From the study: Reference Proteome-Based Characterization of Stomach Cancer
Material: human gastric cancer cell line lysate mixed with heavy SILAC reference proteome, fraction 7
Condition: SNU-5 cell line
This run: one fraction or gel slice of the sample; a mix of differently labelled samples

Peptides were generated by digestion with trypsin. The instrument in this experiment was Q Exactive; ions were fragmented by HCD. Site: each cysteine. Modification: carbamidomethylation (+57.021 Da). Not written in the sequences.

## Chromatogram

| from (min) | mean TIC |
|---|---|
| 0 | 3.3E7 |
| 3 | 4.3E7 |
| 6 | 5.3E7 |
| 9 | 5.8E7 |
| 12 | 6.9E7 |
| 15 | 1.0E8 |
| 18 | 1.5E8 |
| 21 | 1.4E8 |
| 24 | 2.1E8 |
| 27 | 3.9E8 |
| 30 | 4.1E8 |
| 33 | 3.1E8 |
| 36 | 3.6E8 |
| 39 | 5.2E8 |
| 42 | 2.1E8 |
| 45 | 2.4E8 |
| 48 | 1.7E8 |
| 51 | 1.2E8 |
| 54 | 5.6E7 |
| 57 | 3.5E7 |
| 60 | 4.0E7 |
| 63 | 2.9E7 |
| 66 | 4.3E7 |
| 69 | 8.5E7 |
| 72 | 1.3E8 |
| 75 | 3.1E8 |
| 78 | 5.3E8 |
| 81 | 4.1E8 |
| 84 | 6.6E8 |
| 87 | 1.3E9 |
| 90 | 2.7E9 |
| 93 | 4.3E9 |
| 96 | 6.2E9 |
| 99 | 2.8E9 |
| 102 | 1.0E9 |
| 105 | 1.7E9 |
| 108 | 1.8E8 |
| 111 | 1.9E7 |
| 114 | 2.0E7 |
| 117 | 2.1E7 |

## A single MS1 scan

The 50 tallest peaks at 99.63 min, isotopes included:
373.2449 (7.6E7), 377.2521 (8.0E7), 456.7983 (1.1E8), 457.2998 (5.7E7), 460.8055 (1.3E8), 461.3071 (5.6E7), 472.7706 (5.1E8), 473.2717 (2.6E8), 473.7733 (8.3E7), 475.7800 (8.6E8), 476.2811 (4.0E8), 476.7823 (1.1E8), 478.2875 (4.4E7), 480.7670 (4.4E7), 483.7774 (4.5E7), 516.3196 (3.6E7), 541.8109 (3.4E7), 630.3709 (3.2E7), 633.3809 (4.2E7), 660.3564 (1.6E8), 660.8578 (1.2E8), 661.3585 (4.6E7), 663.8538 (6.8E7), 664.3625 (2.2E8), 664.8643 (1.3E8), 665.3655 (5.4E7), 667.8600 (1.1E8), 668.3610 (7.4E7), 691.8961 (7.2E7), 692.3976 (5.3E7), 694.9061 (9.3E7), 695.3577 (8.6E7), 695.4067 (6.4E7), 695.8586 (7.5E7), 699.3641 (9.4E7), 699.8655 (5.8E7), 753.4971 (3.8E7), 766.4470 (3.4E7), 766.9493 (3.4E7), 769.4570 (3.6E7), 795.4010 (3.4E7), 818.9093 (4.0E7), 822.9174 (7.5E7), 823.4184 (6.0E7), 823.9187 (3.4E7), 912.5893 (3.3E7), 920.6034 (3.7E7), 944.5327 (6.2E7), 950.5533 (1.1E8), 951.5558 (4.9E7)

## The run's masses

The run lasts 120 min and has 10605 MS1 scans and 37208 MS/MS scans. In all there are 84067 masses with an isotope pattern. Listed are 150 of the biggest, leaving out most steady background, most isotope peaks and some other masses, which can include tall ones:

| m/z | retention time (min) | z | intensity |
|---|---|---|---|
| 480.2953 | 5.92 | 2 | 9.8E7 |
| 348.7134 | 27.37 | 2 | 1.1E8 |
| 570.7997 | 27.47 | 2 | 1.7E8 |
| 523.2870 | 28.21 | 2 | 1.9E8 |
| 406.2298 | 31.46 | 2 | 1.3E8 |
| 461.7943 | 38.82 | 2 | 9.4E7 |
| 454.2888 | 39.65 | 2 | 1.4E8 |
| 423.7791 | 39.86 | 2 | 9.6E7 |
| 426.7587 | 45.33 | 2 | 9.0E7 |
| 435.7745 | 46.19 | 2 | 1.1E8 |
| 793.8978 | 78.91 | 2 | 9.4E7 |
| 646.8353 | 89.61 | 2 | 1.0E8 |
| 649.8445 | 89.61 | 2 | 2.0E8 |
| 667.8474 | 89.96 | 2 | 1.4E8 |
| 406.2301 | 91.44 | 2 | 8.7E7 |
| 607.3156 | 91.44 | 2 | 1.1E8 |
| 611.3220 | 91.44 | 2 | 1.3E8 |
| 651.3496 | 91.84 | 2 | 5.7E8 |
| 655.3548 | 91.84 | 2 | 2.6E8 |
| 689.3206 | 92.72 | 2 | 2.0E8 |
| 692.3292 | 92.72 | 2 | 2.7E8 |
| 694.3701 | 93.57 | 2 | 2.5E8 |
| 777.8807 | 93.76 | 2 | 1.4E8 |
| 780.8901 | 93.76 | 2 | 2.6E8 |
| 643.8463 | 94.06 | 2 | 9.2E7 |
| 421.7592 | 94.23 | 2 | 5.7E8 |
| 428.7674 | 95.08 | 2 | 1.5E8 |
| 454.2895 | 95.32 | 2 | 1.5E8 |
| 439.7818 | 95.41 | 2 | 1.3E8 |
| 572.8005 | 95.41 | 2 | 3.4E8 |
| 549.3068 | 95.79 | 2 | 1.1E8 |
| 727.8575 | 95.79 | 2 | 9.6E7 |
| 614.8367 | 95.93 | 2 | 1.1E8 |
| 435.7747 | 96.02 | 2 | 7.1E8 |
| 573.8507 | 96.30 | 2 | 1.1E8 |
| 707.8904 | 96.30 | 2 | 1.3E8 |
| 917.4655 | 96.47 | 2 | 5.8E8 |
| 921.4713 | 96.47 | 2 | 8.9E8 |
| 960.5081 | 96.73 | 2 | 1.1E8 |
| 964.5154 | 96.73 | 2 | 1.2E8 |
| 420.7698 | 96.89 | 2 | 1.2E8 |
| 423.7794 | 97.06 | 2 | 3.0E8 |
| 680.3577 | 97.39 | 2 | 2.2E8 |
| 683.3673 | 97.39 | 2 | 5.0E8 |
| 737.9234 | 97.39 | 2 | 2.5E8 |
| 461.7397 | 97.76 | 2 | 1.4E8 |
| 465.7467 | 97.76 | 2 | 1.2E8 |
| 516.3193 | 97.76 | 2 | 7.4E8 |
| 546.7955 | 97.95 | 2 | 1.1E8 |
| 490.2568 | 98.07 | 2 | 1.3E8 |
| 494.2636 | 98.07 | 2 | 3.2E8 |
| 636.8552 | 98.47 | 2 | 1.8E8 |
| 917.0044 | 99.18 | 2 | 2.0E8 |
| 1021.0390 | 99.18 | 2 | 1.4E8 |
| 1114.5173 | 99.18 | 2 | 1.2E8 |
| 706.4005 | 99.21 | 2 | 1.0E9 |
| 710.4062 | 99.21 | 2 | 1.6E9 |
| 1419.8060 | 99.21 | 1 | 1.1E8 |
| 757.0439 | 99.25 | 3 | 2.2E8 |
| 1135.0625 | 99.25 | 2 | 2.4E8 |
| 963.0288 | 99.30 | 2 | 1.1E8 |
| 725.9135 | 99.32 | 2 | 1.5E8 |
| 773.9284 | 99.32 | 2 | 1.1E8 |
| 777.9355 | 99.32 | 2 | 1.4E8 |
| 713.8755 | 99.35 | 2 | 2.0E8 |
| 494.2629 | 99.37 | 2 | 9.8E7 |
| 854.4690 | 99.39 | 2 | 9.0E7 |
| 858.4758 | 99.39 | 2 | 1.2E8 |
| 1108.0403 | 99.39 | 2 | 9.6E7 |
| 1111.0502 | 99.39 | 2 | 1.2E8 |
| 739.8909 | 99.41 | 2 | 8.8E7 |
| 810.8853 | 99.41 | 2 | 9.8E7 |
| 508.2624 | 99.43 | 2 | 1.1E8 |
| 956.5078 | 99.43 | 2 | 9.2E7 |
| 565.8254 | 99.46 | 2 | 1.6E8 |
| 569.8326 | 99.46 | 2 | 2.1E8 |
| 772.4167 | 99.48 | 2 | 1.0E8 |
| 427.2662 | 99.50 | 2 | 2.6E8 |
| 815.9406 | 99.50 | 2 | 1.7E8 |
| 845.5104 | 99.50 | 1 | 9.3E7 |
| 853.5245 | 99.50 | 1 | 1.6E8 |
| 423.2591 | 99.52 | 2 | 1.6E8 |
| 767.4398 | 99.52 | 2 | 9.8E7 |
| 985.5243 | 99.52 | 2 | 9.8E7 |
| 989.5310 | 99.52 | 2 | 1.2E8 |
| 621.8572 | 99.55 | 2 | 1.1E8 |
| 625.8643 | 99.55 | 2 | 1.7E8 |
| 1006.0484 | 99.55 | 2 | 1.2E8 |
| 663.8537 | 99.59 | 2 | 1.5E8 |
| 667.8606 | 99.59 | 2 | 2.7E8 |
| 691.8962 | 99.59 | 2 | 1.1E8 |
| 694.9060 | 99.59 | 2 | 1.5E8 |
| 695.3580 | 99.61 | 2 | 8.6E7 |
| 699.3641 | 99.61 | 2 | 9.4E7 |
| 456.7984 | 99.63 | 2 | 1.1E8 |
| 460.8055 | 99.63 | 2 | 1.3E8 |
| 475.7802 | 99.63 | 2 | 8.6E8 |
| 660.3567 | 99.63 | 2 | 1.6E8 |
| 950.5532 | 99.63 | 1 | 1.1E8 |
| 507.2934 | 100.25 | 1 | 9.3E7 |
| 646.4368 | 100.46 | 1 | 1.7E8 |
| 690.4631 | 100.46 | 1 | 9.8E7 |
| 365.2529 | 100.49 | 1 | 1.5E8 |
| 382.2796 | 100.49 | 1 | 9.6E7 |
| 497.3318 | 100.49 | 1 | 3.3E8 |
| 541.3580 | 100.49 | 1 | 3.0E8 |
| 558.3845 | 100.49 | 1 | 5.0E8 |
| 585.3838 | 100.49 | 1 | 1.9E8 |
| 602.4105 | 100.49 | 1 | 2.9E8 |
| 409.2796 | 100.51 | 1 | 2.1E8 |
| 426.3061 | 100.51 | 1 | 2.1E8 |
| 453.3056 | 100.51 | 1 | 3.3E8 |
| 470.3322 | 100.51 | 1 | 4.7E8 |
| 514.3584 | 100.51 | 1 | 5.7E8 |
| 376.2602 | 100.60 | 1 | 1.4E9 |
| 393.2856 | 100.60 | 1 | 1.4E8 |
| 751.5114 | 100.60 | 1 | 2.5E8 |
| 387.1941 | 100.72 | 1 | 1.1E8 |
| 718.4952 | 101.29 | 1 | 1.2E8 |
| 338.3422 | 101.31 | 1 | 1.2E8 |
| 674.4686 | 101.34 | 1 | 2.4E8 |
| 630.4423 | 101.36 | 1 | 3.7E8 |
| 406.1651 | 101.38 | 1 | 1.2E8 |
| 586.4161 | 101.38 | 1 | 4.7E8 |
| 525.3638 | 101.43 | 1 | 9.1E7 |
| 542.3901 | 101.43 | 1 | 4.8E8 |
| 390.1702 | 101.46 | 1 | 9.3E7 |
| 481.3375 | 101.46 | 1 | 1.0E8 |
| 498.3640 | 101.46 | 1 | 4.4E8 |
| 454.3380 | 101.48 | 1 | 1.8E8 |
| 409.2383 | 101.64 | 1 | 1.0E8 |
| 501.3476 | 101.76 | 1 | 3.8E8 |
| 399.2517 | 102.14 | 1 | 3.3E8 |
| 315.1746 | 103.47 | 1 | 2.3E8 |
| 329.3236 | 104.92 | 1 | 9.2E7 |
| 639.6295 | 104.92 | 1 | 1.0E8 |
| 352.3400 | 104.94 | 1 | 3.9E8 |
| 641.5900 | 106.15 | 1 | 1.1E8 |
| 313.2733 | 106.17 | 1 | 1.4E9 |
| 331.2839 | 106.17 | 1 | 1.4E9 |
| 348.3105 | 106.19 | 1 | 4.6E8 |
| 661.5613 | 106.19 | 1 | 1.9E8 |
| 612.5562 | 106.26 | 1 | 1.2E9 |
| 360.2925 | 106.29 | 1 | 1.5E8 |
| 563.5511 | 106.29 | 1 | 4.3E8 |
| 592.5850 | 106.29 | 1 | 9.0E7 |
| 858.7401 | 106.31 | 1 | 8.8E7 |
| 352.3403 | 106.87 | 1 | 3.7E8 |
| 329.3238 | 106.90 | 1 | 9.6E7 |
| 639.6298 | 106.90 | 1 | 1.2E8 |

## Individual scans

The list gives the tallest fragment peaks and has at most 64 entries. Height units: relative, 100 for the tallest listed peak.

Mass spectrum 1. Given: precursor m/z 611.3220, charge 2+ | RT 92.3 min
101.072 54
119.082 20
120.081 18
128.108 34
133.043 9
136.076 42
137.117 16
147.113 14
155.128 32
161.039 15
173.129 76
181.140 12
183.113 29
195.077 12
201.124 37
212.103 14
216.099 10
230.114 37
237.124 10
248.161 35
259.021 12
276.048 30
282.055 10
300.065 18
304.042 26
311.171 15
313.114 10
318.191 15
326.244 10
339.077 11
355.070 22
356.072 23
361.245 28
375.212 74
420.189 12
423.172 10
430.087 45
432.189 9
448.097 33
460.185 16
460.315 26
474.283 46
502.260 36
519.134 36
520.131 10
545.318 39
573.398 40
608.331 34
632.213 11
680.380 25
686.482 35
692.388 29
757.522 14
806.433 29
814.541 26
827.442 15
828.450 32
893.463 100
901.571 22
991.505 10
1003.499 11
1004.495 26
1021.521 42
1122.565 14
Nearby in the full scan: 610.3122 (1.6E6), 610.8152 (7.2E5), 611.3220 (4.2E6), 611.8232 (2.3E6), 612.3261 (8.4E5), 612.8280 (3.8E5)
Peak annotations:
133.043: a1
147.113: y1
248.161: y2
361.245: y3
460.315: y4
573.398: y5
686.482: y6
757.522: y7
814.541: y8
901.571: y9
Call: CCSGAIIVLTK - 99%

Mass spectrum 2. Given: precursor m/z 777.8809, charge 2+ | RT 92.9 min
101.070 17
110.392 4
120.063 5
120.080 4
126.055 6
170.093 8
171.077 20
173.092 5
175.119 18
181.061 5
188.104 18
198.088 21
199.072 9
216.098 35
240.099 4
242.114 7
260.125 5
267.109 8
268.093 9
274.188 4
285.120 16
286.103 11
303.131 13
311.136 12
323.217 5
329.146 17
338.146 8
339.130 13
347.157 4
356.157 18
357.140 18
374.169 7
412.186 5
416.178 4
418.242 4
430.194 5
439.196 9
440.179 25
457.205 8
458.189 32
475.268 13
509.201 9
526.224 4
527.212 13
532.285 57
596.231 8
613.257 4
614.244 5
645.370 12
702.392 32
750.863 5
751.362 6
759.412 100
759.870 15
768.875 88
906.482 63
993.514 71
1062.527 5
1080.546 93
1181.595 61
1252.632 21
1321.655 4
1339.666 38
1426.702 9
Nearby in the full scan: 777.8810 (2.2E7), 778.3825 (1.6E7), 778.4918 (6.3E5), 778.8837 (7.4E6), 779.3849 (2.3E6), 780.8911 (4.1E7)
Peak annotations:
101.070: a1
120.080: imm F
173.092: internal AT
175.119: y1
188.104: a2
198.088: b2-H2O
199.072: b2-NH3
216.098: b2
242.114: internal SAT-H2O
260.125: internal SAT
274.188: y2
285.120: b3-H2O
286.103: b3-NH3
303.131: b3
347.157: internal SSAT
356.157: b4-H2O
357.140: b4-NH3
374.169: b4
418.242: y4
457.205: b5-H2O
458.189: b5-NH3
475.268: y5
532.285: y6
645.370: y7
702.392: y8
759.412: y9
768.875: p-H2O^2
906.482: y10
993.514: y11
1062.527: y12-H2O
1080.546: y12
1181.595: y13
1252.632: y14
1321.655: y15-H2O
1339.666: y15
1426.702: y16
Call: QSSATSSFGGLGGGSVR - 99%

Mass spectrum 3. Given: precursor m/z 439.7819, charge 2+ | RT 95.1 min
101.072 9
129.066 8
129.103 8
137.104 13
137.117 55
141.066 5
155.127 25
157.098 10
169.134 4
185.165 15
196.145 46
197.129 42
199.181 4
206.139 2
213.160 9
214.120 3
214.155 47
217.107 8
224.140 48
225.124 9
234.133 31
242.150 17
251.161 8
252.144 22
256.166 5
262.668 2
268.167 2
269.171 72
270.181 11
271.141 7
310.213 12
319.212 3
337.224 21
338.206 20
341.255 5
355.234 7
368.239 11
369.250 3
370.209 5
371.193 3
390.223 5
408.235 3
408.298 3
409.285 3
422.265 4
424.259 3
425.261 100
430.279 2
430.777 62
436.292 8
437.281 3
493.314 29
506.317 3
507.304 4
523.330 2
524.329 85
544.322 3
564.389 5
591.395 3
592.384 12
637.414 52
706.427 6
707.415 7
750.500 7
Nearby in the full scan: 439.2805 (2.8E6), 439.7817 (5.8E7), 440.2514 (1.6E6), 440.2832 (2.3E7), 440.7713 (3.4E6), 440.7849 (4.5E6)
Peak annotations:
101.072: a1
129.103: internal VG-CO
137.117: y1-H2O
155.127: y1
157.098: internal VG
185.165: internal IV-CO
213.160: internal IV
214.120: internal VN
214.155: a2
224.140: b2-H2O
225.124: b2-NH3
242.150: b2
251.161: y2-H2O
252.144: y2-NH3
256.166: internal VGV
262.668: y5^2
269.171: y2
270.181: internal IVG
271.141: internal GVN
319.212: y6^2
337.224: b3-H2O
338.206: b3-NH3
355.234: b3
368.239: y3
369.250: internal IVGV
370.209: internal VGVN
408.235: y4-NH3
425.261: y4
430.777: p-H2O^2
436.292: b4-H2O
437.281: b4-NH3
493.314: b5-H2O
507.304: y5-NH3
524.329: y5
592.384: b6-H2O
637.414: y6
706.427: b7-H2O
707.415: b7-NH3
750.500: y7
Call: QLIVGVNK(+8) - 98%

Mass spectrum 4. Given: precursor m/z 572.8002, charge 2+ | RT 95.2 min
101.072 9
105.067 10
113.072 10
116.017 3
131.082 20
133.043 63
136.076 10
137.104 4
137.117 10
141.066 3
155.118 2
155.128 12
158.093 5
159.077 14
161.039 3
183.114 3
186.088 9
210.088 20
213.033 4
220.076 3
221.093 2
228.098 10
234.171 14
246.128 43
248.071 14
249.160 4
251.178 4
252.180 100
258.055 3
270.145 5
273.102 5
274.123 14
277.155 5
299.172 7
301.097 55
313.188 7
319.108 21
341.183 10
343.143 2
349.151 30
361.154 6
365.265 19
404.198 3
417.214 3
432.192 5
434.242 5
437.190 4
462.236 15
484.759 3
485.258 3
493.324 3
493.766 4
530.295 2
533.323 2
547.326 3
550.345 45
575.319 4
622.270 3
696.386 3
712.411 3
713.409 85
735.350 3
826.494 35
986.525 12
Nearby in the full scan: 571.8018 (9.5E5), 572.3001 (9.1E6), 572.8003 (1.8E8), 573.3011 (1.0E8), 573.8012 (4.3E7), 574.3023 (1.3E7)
Peak annotations:
101.072: imm Q
131.082: a2
133.043: imm C(cam)
136.076: imm Y
137.117: y1-H2O
141.066: b2-H2O
155.128: y1
158.093: internal GQ-CO
159.077: b2
186.088: internal GQ
220.076: internal SC-CO
221.093: internal YG
234.171: y2-H2O
246.128: internal CL-CO
248.071: internal SC
249.160: internal LY-CO
252.180: y2
274.123: internal CL
277.155: internal LY
299.172: internal GQL
301.097: b3-H2O
319.108: b3
343.143: internal SCL-H2O
349.151: internal YGQ
361.154: internal SCL
365.265: y3
404.198: a4
432.192: b4
437.190: internal CLY
462.236: internal LYGQ
485.258: y8-NH3^2
493.324: y4
493.766: y8^2
533.323: y5-NH3
550.345: y5
696.386: y6-NH3
713.409: y6
826.494: y7
986.525: y8
Call: ASCLYGQLPK(+8) - 99%

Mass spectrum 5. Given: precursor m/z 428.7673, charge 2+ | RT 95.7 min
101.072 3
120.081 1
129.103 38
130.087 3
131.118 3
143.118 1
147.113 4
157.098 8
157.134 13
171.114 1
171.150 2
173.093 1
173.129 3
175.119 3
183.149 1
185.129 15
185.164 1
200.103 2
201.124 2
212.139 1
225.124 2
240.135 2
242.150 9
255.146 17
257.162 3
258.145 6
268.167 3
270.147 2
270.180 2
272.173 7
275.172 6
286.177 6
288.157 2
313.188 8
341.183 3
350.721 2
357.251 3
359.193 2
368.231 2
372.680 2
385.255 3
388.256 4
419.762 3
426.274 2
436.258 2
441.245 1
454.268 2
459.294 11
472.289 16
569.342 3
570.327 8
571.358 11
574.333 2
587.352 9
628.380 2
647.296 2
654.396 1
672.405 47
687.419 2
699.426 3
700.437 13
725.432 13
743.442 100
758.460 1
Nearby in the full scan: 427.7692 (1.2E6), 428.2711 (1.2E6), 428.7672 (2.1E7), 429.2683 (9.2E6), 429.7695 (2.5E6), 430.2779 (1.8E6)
Peak annotations:
101.072: imm Q
129.103: a2
130.087: y1-NH3
147.113: y1
157.098: b2
257.162: y2-H2O
258.145: y2-NH3
270.180: b3
275.172: y2
313.188: internal IQA
350.721: y6^2
388.256: y3
419.762: p-H2O^2
426.274: internal IQAI
441.245: internal QAIQ
459.294: y4
570.327: y5-NH3
587.352: y5
700.437: y6
Call: GVIQAIQK - 99%

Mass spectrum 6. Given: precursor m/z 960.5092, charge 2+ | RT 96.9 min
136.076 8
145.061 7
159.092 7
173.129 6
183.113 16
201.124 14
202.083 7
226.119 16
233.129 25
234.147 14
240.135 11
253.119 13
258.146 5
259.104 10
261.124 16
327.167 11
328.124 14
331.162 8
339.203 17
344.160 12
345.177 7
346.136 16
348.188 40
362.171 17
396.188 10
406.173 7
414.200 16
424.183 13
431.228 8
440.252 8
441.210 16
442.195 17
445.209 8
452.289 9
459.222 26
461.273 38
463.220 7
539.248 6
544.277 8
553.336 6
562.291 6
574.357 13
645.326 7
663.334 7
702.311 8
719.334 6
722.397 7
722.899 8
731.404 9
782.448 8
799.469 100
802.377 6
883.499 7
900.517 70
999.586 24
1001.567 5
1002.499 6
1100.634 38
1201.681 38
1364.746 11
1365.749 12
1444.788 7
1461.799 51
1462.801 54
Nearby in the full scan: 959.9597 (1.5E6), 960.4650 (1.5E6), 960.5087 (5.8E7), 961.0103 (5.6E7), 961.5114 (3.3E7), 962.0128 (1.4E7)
Peak annotations:
136.076: imm Y
145.061: internal SG
173.129: a2
183.113: b2-H2O
201.124: b2
202.083: internal SN
226.119: internal PQ
233.129: internal PY-CO
234.147: y2
240.135: b3-H2O
258.146: b3
259.104: internal GSN
261.124: internal PY
327.167: b4-H2O
331.162: y3-NH3
339.203: internal PQI
344.160: internal PYT-H2O
345.177: b4
346.136: internal SGSN
348.188: y3
362.171: internal PYT
431.228: a5
440.252: internal TPQI
441.210: b5-H2O
442.195: b5-NH3
452.289: internal PQII
459.222: b5
461.273: y4
463.220: internal PYTT
539.248: b6-NH3
562.291: internal PYTTV
574.357: y5
663.334: internal PYTTVT
702.311: b7-NH3
719.334: b7
722.397: y13-H2O^2
722.899: y13-H2O^2+i
731.404: y13^2
782.448: y7-NH3
799.469: y7
802.377: b8-H2O
883.499: y8-NH3
900.517: y8
999.586: y9
1002.499: b10-H2O
1100.634: y10
1201.681: y11
1364.746: y12
1365.749: y12+i
1461.799: y13
1462.801: y13+i
Call: LSGSNPYTTVTPQIINSK - 99%

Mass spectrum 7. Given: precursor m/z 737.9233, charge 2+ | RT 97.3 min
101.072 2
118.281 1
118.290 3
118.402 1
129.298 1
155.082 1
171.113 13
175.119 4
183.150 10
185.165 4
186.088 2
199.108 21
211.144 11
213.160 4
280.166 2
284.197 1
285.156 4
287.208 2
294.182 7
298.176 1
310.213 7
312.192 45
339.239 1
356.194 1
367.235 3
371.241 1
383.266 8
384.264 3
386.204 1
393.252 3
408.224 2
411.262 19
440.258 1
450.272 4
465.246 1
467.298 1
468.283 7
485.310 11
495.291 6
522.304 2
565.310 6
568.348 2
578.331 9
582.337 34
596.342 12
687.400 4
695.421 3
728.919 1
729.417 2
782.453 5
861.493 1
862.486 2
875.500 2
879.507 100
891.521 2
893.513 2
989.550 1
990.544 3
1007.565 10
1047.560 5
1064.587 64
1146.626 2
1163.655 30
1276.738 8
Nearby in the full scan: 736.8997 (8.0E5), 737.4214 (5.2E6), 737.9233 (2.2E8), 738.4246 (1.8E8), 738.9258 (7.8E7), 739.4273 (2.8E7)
Peak annotations:
101.072: imm Q
155.082: internal PG
171.113: a2
175.119: y1
183.150: internal PI-CO
185.165: internal IV-CO
186.088: internal GQ
199.108: b2
211.144: internal PI
213.160: internal IV
280.166: internal PSI-H2O
284.197: a3
285.156: internal VGQ
294.182: b3-H2O
298.176: internal PSI
310.213: internal PIV
312.192: b3
367.235: internal PIVG
371.241: y3
383.266: a4
393.252: b4-H2O
408.224: internal PGGPV
411.262: b4
440.258: y9^2
450.272: b5-H2O
468.283: b5
495.291: internal PIVGQ
565.310: y6-NH3
568.348: a6
578.331: b6-H2O
582.337: y6
596.342: b6
687.400: y14^2
695.421: y7
728.919: p-H2O^2
729.417: p-NH3^2
782.453: y8
861.493: y9-H2O
862.486: y9-NH3
875.500: b9-H2O
879.507: y9
893.513: b9
989.550: y10-H2O
1007.565: y10
1047.560: y11-NH3
1064.587: y11
1146.626: y12-NH3
1163.655: y12
1276.738: y13
Call: TPIVGQPSIPGGPVR - 99%

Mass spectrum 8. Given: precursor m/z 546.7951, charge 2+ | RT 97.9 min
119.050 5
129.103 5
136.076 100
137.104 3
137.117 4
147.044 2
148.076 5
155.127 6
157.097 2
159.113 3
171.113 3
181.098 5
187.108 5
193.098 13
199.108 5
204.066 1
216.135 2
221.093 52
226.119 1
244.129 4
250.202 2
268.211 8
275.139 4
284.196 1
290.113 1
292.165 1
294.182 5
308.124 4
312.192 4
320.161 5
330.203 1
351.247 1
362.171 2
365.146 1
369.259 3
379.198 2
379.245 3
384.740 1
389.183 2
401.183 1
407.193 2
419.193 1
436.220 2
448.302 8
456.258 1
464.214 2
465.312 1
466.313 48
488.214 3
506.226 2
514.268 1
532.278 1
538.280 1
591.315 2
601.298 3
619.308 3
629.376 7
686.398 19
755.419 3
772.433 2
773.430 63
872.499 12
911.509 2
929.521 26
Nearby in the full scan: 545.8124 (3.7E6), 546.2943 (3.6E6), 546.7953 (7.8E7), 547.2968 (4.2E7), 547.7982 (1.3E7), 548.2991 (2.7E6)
Peak annotations:
129.103: internal GV-CO
136.076: imm Y
137.117: y1-H2O
155.127: y1
157.097: internal GV
159.113: internal VS-CO
171.113: internal PT-CO
181.098: internal PT-H2O
187.108: internal VS
193.098: a2
199.108: internal PT
221.093: b2
226.119: internal GVS-H2O
244.129: internal GVS
250.202: y2-H2O
268.211: y2
290.113: internal SGY-H2O
292.165: a3
294.182: internal PTL-H2O
308.124: internal SGY
312.192: internal PTL
320.161: b3
351.247: y3-H2O
362.171: internal YPT
369.259: y3
379.198: a4
389.183: b4-H2O
407.193: b4
419.193: internal GYPT
436.220: a5
448.302: y4-H2O
456.258: y9-H2O^2
464.214: b5
466.313: y4
538.280: p-NH3^2
629.376: y5
686.398: y6
755.419: y7-H2O
773.430: y7
872.499: y8
911.509: y9-H2O
929.521: y9
Call: YGVSGYPTLK(+8) - 99%

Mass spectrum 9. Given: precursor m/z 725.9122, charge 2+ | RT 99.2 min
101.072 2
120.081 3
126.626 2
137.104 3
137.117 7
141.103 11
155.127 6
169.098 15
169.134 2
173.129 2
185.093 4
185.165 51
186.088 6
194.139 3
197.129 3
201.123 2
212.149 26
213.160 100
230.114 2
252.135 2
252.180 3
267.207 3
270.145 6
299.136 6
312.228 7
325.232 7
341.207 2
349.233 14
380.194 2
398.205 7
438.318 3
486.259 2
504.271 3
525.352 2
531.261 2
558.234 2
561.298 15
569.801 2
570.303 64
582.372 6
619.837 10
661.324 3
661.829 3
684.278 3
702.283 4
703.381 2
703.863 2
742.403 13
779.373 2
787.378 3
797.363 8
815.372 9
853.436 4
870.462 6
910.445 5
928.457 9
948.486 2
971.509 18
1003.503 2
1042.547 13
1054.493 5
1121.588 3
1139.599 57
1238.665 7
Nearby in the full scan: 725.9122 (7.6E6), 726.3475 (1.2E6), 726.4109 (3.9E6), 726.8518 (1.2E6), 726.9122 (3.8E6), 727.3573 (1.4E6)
Peak annotations:
101.072: imm Q
137.117: y1-H2O
141.103: internal PA-CO
155.127: y1
169.098: internal PA
169.134: internal VP-CO
173.129: internal SL-CO
185.165: a2
194.139: y2-H2O
197.129: internal VP
201.123: internal SL
212.149: y2
213.160: b2
230.114: internal TQ
252.135: internal PAT-H2O
270.145: internal PAT
312.228: b3
325.232: y3
398.205: internal PATQ
438.318: y4
486.259: y9^2
525.352: y5
558.234: internal PATQC
561.298: y11-H2O^2
570.303: y11^2
582.372: y6
619.837: y12^2
742.403: y7
853.436: y8-NH3
870.462: y8
971.509: y9
1042.547: y10
1121.588: y11-H2O
1139.599: y11
1238.665: y12
Call: LVVPATQCGSLIGK(+8) - 99%

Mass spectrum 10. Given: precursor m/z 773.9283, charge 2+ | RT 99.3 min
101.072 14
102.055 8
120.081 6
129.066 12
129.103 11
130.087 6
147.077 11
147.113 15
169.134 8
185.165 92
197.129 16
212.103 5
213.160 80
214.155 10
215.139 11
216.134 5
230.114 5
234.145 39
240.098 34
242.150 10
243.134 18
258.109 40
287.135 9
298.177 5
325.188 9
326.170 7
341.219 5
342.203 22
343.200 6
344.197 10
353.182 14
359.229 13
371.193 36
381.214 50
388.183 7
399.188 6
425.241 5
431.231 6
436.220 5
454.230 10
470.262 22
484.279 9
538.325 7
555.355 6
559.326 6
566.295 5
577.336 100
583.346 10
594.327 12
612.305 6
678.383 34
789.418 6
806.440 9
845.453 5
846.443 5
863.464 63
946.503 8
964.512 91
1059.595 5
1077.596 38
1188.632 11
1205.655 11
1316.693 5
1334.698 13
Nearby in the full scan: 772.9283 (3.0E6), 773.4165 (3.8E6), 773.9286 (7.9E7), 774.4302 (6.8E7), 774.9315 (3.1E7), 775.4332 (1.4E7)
Peak annotations:
101.072: imm Q
102.055: imm E
120.081: imm F
129.103: y1-H2O
130.087: y1-NH3
147.113: y1
169.134: internal PV-CO
185.165: a2
197.129: internal PV
212.103: internal QT-H2O
213.160: b2
214.155: internal QL-CO
215.139: internal LT
216.134: y2-H2O
230.114: internal QT
234.145: y2
240.098: internal EQ-H2O
242.150: internal QL
243.134: internal LE
258.109: internal EQ
287.135: internal TGQ
298.177: internal TPV
325.188: internal QLT-H2O
342.203: b3
343.200: internal QLT
344.197: internal PVF
353.182: internal LEQ-H2O
371.193: internal LEQ
381.214: y3
388.183: internal TGQT
431.231: internal PVFS
470.262: b4
484.279: internal LEQL
555.355: a5
559.326: y5-H2O
577.336: y5
583.346: b5
594.327: y11-H2O^2
678.383: y6
789.418: y7-NH3
806.440: y7
845.453: y8-H2O
846.443: y8-NH3
863.464: y8
946.503: y9-H2O
964.512: y9
1059.595: y10-H2O
1077.596: y10
1188.632: y11-NH3
1205.655: y11
1316.693: y12-H2O
1334.698: y12
Call: VLEQLTGQTPVFSK - 99%

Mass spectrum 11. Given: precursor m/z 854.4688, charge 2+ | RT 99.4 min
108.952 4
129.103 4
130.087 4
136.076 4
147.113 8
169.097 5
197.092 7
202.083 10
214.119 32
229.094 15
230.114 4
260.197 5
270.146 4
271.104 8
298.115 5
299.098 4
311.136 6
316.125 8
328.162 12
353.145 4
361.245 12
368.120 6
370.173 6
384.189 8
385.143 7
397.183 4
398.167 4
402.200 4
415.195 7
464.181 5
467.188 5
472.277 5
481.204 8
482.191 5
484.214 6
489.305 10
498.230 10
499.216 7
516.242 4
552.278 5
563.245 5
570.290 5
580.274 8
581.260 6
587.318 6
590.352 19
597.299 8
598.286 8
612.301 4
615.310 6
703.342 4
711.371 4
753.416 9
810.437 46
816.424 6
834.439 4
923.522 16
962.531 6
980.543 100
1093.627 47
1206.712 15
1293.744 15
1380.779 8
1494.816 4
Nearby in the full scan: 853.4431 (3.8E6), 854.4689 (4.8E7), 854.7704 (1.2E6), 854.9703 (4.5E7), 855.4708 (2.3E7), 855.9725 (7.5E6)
Peak annotations:
129.103: y1-H2O
130.087: y1-NH3
136.076: imm Y
147.113: y1
197.092: b2-NH3
202.083: internal NS
214.119: b2
229.094: internal NN
230.114: internal TQ
260.197: y2
298.115: internal NNS-H2O
311.136: b3-NH3
316.125: internal NNS
328.162: b3
361.245: y3
397.183: b4-H2O
398.167: b4-NH3
402.200: internal NSSL
415.195: b4
472.277: y4-NH3
484.214: b5-H2O
489.305: y4
587.318: a6
590.352: y5
597.299: b6-H2O
598.286: b6-NH3
615.310: b6
711.371: b7-NH3
753.416: y6
810.437: y7
923.522: y8
962.531: y9-H2O
980.543: y9
1093.627: y10
1206.712: y11
1293.744: y12
1380.779: y13
1494.816: y14
Call: VNNSSLIGLGYTQTLK - 99%

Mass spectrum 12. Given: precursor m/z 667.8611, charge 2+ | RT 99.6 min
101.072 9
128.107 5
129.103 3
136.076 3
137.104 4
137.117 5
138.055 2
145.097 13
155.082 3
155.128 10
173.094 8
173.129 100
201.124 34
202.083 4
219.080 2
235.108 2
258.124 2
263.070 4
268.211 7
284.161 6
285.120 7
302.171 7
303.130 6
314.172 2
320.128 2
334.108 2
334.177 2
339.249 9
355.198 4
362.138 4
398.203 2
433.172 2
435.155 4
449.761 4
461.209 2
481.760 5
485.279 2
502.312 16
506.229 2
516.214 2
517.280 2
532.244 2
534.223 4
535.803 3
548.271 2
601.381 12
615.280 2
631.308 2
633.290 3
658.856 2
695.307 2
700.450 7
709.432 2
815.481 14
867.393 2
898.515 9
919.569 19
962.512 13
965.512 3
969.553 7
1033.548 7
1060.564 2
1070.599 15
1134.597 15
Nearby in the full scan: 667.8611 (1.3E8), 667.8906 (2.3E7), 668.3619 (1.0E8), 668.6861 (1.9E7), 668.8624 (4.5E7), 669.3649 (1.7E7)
Peak annotations:
136.076: imm Y
137.117: y1-H2O
145.097: internal TA-CO
155.082: internal TA-H2O
155.128: y1
173.094: internal TA
173.129: a2
201.124: b2
219.080: internal AM(ox)
235.108: internal YA
263.070: internal M(ox)D
268.211: y2
284.161: b3-H2O
302.171: b3
314.172: internal DVV
320.128: internal TAM(ox)
334.108: internal AM(ox)D
334.177: internal VYA
339.249: y3
355.198: b4-H2O
362.138: internal M(ox)DV
433.172: internal AM(ox)DV
435.155: internal TAM(ox)D
449.761: y8-CH4SO^2
461.209: internal M(ox)DVV
481.760: y8^2
485.279: y9-CH4SO^2
502.312: y4
517.280: y9^2
601.381: y5
658.856: p-H2O^2
700.450: y6
815.481: y7
898.515: y8-CH4SO
962.512: y8
969.553: y9-CH4SO
1033.548: y9
1070.599: y10-CH4SO
1134.597: y10
Call: TVTAM(ox)DVVYALK(+8) - 99%

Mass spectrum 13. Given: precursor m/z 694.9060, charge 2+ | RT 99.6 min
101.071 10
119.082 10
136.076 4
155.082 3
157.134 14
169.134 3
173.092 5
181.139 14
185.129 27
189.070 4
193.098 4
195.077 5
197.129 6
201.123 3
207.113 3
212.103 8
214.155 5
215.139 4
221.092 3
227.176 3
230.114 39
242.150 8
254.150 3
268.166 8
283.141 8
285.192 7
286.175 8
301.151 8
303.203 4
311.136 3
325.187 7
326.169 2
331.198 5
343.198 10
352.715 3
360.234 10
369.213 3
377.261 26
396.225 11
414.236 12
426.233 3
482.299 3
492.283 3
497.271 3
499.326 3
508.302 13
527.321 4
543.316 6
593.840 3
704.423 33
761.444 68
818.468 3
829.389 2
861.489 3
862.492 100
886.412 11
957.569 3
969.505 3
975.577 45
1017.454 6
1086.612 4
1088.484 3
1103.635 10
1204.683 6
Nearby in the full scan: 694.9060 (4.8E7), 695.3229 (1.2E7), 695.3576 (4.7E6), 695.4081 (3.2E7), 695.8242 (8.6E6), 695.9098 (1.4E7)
Peak annotations:
101.071: imm Q
155.082: internal GP
157.134: a2
169.134: internal PV-CO
173.092: internal AT
181.139: y1
185.129: b2
197.129: internal PV
212.103: internal TQ-H2O
214.155: internal QL-CO
215.139: internal LT
230.114: internal TQ
242.150: internal QL
254.150: internal GPV
268.166: b3-H2O
283.141: internal ATQ-H2O
286.175: b3
301.151: internal ATQ
325.187: internal TQL-H2O
343.198: internal TQL
352.715: y6^2
360.234: y3-NH3
369.213: internal LTGP
377.261: y3
396.225: b4-H2O
414.236: b4
499.326: a5
508.302: y4
527.321: b5
543.316: y10-H2O^2
593.840: y11-H2O^2
704.423: y6
761.444: y7
862.492: y8
957.569: y9-H2O
975.577: y9
1086.612: y10-NH3
1103.635: y10
1204.683: y11
Call: LATQLTGPVMPVR(+6) - 99%

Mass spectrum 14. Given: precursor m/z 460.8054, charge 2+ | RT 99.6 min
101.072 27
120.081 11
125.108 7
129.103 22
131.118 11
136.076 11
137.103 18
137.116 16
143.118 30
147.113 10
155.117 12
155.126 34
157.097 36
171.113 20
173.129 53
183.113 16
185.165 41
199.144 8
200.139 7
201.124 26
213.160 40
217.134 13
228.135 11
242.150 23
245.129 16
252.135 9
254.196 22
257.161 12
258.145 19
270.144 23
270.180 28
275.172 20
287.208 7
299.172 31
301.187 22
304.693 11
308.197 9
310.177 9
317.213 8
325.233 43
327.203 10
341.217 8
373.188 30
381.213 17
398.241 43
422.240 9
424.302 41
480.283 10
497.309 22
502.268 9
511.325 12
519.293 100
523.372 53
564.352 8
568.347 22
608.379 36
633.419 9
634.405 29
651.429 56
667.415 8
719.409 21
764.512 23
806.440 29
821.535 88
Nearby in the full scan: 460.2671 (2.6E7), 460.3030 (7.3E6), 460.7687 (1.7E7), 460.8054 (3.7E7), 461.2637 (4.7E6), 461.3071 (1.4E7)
Peak annotations:
101.072: imm Q
129.103: a2
137.116: y1-H2O
155.126: y1
157.097: b2
254.196: y2
270.180: b3
299.172: internal GLQ
325.233: y3
327.203: internal QVV
341.217: internal LQV
381.213: b4-NH3
398.241: b4
424.302: y4
480.283: b5-NH3
497.309: b5
523.372: y5
634.405: y6-NH3
651.429: y6
667.415: b7
764.512: y7
821.535: y8
Call: VGLQVVAVK(+8) - 99%

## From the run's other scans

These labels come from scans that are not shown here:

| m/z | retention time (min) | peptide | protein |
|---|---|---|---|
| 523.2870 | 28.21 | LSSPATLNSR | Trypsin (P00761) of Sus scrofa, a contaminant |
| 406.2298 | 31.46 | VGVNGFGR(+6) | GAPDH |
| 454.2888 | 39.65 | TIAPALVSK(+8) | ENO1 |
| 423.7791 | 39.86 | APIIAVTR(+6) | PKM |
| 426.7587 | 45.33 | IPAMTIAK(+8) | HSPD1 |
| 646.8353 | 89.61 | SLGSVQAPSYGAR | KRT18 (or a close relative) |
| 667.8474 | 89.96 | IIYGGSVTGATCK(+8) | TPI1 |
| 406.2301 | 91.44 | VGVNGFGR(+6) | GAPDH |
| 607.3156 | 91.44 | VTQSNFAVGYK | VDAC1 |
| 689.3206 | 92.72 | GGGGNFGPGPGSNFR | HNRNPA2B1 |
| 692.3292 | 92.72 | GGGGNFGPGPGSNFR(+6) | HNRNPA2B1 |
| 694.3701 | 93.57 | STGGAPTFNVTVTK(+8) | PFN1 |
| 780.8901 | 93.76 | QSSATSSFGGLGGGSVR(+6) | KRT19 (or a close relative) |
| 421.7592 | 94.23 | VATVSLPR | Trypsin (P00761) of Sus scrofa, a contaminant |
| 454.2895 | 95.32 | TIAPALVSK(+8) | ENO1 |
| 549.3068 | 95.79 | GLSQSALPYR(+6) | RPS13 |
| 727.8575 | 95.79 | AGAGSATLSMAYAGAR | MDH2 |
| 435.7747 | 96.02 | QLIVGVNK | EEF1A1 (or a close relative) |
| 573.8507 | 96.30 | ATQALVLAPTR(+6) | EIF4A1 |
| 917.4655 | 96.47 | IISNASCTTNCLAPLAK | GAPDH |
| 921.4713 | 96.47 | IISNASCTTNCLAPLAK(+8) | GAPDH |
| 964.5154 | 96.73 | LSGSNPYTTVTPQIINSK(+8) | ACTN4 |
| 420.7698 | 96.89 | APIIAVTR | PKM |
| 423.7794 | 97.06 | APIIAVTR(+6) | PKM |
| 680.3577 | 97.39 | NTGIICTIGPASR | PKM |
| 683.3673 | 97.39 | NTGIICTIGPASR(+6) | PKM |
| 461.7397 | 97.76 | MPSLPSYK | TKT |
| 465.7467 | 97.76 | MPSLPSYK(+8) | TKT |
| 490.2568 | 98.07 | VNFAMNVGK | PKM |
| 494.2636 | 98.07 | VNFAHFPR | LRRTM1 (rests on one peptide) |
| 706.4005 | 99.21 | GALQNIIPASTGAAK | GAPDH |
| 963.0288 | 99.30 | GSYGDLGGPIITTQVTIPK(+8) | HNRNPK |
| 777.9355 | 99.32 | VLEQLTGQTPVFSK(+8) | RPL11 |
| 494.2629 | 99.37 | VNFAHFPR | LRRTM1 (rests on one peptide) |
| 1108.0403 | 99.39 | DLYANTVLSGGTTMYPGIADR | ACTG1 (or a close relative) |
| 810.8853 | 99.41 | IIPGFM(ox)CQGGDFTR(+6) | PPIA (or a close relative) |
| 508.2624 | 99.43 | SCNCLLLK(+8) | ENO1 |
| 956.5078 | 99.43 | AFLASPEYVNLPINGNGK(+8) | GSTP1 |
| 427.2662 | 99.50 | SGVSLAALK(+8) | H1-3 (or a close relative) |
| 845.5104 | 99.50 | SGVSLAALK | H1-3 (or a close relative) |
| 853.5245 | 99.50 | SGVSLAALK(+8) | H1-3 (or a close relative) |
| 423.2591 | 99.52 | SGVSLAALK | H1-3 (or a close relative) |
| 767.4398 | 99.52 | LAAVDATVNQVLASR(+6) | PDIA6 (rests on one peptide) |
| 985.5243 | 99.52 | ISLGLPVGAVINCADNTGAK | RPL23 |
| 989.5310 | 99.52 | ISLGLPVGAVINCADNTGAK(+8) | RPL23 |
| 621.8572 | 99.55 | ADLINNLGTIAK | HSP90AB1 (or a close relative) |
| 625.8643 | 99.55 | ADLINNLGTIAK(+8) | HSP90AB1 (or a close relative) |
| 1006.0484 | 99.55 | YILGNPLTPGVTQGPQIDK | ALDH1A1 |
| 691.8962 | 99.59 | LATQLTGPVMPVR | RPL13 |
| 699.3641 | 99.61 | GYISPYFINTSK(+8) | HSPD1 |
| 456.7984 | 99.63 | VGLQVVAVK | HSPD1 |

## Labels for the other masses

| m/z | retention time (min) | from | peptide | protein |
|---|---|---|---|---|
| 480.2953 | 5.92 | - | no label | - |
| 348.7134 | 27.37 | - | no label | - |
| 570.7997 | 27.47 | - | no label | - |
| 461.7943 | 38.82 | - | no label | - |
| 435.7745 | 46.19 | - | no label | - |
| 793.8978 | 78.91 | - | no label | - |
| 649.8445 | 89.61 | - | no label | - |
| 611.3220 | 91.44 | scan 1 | CCSGAIIVLTK | PKM |
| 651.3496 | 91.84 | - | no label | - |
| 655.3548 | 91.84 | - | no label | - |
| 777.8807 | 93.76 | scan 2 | QSSATSSFGGLGGGSVR | KRT19 (or a close relative) |
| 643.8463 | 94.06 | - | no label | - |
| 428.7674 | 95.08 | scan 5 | GVIQAIQK | RTN4 |
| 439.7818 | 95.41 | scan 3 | QLIVGVNK(+8) | EEF1A1 (or a close relative) |
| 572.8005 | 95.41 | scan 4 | ASCLYGQLPK(+8) | GSTP1 |
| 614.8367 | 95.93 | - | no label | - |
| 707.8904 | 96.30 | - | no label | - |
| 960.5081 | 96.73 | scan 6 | LSGSNPYTTVTPQIINSK | ACTN4 |
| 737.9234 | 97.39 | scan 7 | TPIVGQPSIPGGPVR | AHSG of Bos taurus, a contaminant |
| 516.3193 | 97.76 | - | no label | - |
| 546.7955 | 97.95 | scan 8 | YGVSGYPTLK(+8) | PDIA3 |
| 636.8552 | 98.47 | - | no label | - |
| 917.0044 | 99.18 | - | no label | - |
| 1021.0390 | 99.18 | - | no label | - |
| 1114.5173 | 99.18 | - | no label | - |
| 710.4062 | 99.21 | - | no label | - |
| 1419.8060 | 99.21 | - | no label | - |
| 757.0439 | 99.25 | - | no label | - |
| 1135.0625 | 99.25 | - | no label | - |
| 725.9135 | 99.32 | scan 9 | LVVPATQCGSLIGK(+8) | PCBP1 |
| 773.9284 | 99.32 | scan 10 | VLEQLTGQTPVFSK | RPL11 |
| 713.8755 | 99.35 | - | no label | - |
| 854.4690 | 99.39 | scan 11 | VNNSSLIGLGYTQTLK | VDAC1 |
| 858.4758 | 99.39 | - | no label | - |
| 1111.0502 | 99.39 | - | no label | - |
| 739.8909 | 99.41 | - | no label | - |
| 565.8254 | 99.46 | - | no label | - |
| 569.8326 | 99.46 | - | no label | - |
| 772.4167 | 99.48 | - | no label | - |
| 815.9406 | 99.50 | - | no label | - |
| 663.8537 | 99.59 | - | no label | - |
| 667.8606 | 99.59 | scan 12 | TVTAM(ox)DVVYALK(+8) | H4C1 |
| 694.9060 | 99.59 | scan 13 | LATQLTGPVMPVR(+6) | RPL13 |
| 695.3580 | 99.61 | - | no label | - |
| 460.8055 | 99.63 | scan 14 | VGLQVVAVK(+8) | HSPD1 |
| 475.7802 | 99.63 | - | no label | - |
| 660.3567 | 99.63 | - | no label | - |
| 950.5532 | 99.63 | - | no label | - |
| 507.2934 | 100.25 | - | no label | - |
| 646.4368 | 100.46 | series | likely an ethoxylated polymer, one of a series with steps of C2H4O | - |
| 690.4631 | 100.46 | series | likely an ethoxylated polymer, one of a series with steps of C2H4O | - |
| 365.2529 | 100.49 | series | likely an ethoxylated polymer, one of a series with steps of C2H4O | - |
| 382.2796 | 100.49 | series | likely an ethoxylated polymer, one of a series with steps of C2H4O | - |
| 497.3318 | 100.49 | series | likely an ethoxylated polymer, one of a series with steps of C2H4O | - |
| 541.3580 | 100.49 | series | likely an ethoxylated polymer, one of a series with steps of C2H4O | - |
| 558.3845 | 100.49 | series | likely an ethoxylated polymer, one of a series with steps of C2H4O | - |
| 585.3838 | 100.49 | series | likely an ethoxylated polymer, one of a series with steps of C2H4O | - |
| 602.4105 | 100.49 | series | likely an ethoxylated polymer, one of a series with steps of C2H4O | - |
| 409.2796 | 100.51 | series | likely an ethoxylated polymer, one of a series with steps of C2H4O | - |
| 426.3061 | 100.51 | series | likely an ethoxylated polymer, one of a series with steps of C2H4O | - |
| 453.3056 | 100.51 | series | likely an ethoxylated polymer, one of a series with steps of C2H4O | - |
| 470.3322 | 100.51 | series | likely an ethoxylated polymer, one of a series with steps of C2H4O | - |
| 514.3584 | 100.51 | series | likely an ethoxylated polymer, one of a series with steps of C2H4O | - |
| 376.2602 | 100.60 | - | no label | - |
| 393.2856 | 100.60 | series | likely an ethoxylated polymer, one of a series with steps of C2H4O | - |
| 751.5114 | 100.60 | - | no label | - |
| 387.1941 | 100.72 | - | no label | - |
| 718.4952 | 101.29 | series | likely an ethoxylated polymer, one of a series with steps of C2H4O | - |
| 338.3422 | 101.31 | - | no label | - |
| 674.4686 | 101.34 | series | likely an ethoxylated polymer, one of a series with steps of C2H4O | - |
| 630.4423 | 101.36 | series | likely an ethoxylated polymer, one of a series with steps of C2H4O | - |
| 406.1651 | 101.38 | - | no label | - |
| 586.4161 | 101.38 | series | likely an ethoxylated polymer, one of a series with steps of C2H4O | - |
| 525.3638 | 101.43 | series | likely an ethoxylated polymer, one of a series with steps of C2H4O | - |
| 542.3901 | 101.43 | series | likely an ethoxylated polymer, one of a series with steps of C2H4O | - |
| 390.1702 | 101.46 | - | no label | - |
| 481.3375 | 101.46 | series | likely an ethoxylated polymer, one of a series with steps of C2H4O | - |
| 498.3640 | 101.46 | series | likely an ethoxylated polymer, one of a series with steps of C2H4O | - |
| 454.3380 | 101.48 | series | likely an ethoxylated polymer, one of a series with steps of C2H4O | - |
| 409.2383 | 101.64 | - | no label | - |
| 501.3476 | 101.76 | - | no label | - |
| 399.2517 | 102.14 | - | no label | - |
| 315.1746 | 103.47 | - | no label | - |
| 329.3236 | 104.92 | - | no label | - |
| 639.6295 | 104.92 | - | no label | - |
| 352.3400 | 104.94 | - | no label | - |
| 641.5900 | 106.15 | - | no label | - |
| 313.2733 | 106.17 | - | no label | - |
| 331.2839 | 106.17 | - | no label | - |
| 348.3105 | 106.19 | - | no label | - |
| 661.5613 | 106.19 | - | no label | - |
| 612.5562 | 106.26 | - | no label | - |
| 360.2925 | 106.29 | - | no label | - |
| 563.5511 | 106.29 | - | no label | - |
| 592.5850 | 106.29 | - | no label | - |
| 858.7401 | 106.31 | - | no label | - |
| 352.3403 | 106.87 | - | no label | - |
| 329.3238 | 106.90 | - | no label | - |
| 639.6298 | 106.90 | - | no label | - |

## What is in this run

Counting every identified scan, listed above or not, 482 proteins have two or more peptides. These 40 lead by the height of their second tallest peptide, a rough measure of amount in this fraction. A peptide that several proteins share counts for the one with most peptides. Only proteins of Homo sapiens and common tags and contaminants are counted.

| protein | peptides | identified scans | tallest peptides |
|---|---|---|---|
| Glyceraldehyde-3-phosphate dehydrogenase (GAPDH, P04406) | 10 | 98 | 1.0E9 8.9E8 1.3E8 |
| Elongation factor 1-alpha 1 (EEF1A1, P68104) (or a close relative) | 6 | 50 | 8.1E8 7.1E8 9.7E7 |
| Pyruvate kinase PKM (PKM, P14618) | 9 | 62 | 5.0E8 3.0E8 1.3E8 |
| Trypsin (P00761, Sus scrofa), a common contaminant | 2 | 32 | 5.7E8 1.9E8 |
| Alpha-enolase (ENO1, P06733) | 7 | 36 | 1.5E8 1.1E8 8.0E7 |
| Keratin, type I cytoskeletal 18 (KRT18, P05783) | 14 | 100 | 1.0E8 1.0E8 4.7E7 |
| 60 kDa heat shock protein, mitochondrial (HSPD1, P10809) | 8 | 38 | 1.3E8 9.4E7 9.0E7 |
| Glutathione S-transferase P (GSTP1, P09211) | 4 | 20 | 3.4E8 9.2E7 4.0E7 |
| Non-selective voltage-gated ion channel VDAC1 (VDAC1, P21796) | 4 | 22 | 1.1E8 9.0E7 2.5E6 |
| Keratin, type I cytoskeletal 19 (KRT19, P08727) | 7 | 63 | 2.6E8 7.5E7 7.4E6 |
| Triosephosphate isomerase (TPI1, P60174) | 4 | 47 | 1.4E8 7.2E7 1.7E7 |
| Filamin-B (FLNB, O75369) | 13 | 41 | 7.0E7 6.2E7 4.9E7 |
| Heterogeneous nuclear ribonucleoprotein K (HNRNPK, P61978) | 4 | 24 | 1.1E8 6.1E7 5.3E7 |
| Alpha-actinin-4 (ACTN4, O43707) | 3 | 13 | 1.2E8 6.1E7 3.2E6 |
| Cystatin-B (CSTB, P04080) | 2 | 8 | 6.8E7 5.8E7 |
| Protein disulfide-isomerase A3 (PDIA3, P30101) | 4 | 20 | 1.1E8 5.1E7 9.8E6 |
| Tubulin beta-4B chain (TUBB4B, P68371) (or a close relative) | 6 | 11 | 8.3E7 5.0E7 2.6E7 |
| Histone H2AX (H2AX, P16104) (or a close relative) | 4 | 8 | 5.1E8 4.9E7 1.9E6 |
| Large ribosomal subunit protein eL18 (RPL18, Q07020) | 3 | 26 | 7.0E7 4.8E7 1.9E6 |
| Keratin, type II cytoskeletal 6A (KRT6A, P02538) (or a close relative), a common contaminant | 3 | 11 | 7.1E7 4.7E7 8.2E6 |
| Heterogeneous nuclear ribonucleoproteins A2/B1 (HNRNPA2B1, P22626) | 6 | 52 | 2.7E8 4.2E7 1.2E7 |
| Small ribosomal subunit protein uS5 (RPS2, P15880) | 4 | 49 | 6.6E7 3.9E7 4.0E6 |
| Perilipin-3 (PLIN3, O60664) | 4 | 17 | 4.5E7 3.6E7 1.7E6 |
| Keratin, type II cytoskeletal 8 (KRT8, P05787) | 14 | 40 | 4.1E7 3.5E7 1.5E7 |
| Aldehyde dehydrogenase 1A1 (ALDH1A1, P00352) | 4 | 9 | 1.2E8 3.4E7 1.3E7 |
| Small ribosomal subunit protein uS17 (RPS11, P62280) | 4 | 25 | 3.6E7 3.3E7 5.0E6 |
| Small ribosomal subunit protein uS8 (RPS15A, P62244) | 2 | 8 | 6.9E7 3.3E7 |
| Transgelin-2 (TAGLN2, P37802) | 4 | 57 | 3.7E7 3.2E7 2.8E7 |
| Peptidyl-prolyl cis-trans isomerase A (PPIA, P62937) | 5 | 11 | 9.8E7 3.2E7 2.5E7 |
| Elongation factor 2 (EEF2, P13639) | 7 | 64 | 3.5E7 3.1E7 8.5E6 |
| Heat shock cognate 71 kDa protein (HSPA8, P11142) | 8 | 39 | 7.3E7 3.1E7 1.0E6 |
| Aspartate aminotransferase, cytoplasmic (GOT1, P17174) | 5 | 23 | 1.8E8 2.9E7 9.1E6 |
| NAD(P)H dehydrogenase [quinone] 1 (NQO1, P15559) | 2 | 31 | 4.4E7 2.8E7 |
| Fructose-bisphosphate aldolase A (ALDOA, P04075) | 10 | 64 | 7.8E7 2.7E7 2.5E7 |
| Transferrin receptor protein 1 (TFRC, P02786) | 4 | 16 | 4.4E7 2.7E7 1.4E7 |
| Vinculin (VCL, P18206) | 7 | 15 | 3.2E7 2.7E7 2.6E7 |
| Profilin-1 (PFN1, P07737) | 2 | 9 | 2.5E8 2.6E7 |
| Heat shock protein HSP 90-beta (HSP90AB1, P08238) | 5 | 16 | 1.7E8 2.5E7 1.8E6 |
| Sodium/potassium-transporting ATPase subunit alpha-1 (ATP1A1, P05023) | 6 | 21 | 3.7E7 2.4E7 2.3E7 |
| Acetyl-CoA acetyltransferase, mitochondrial (ACAT1, P24752) | 4 | 8 | 2.6E7 2.4E7 2.0E7 |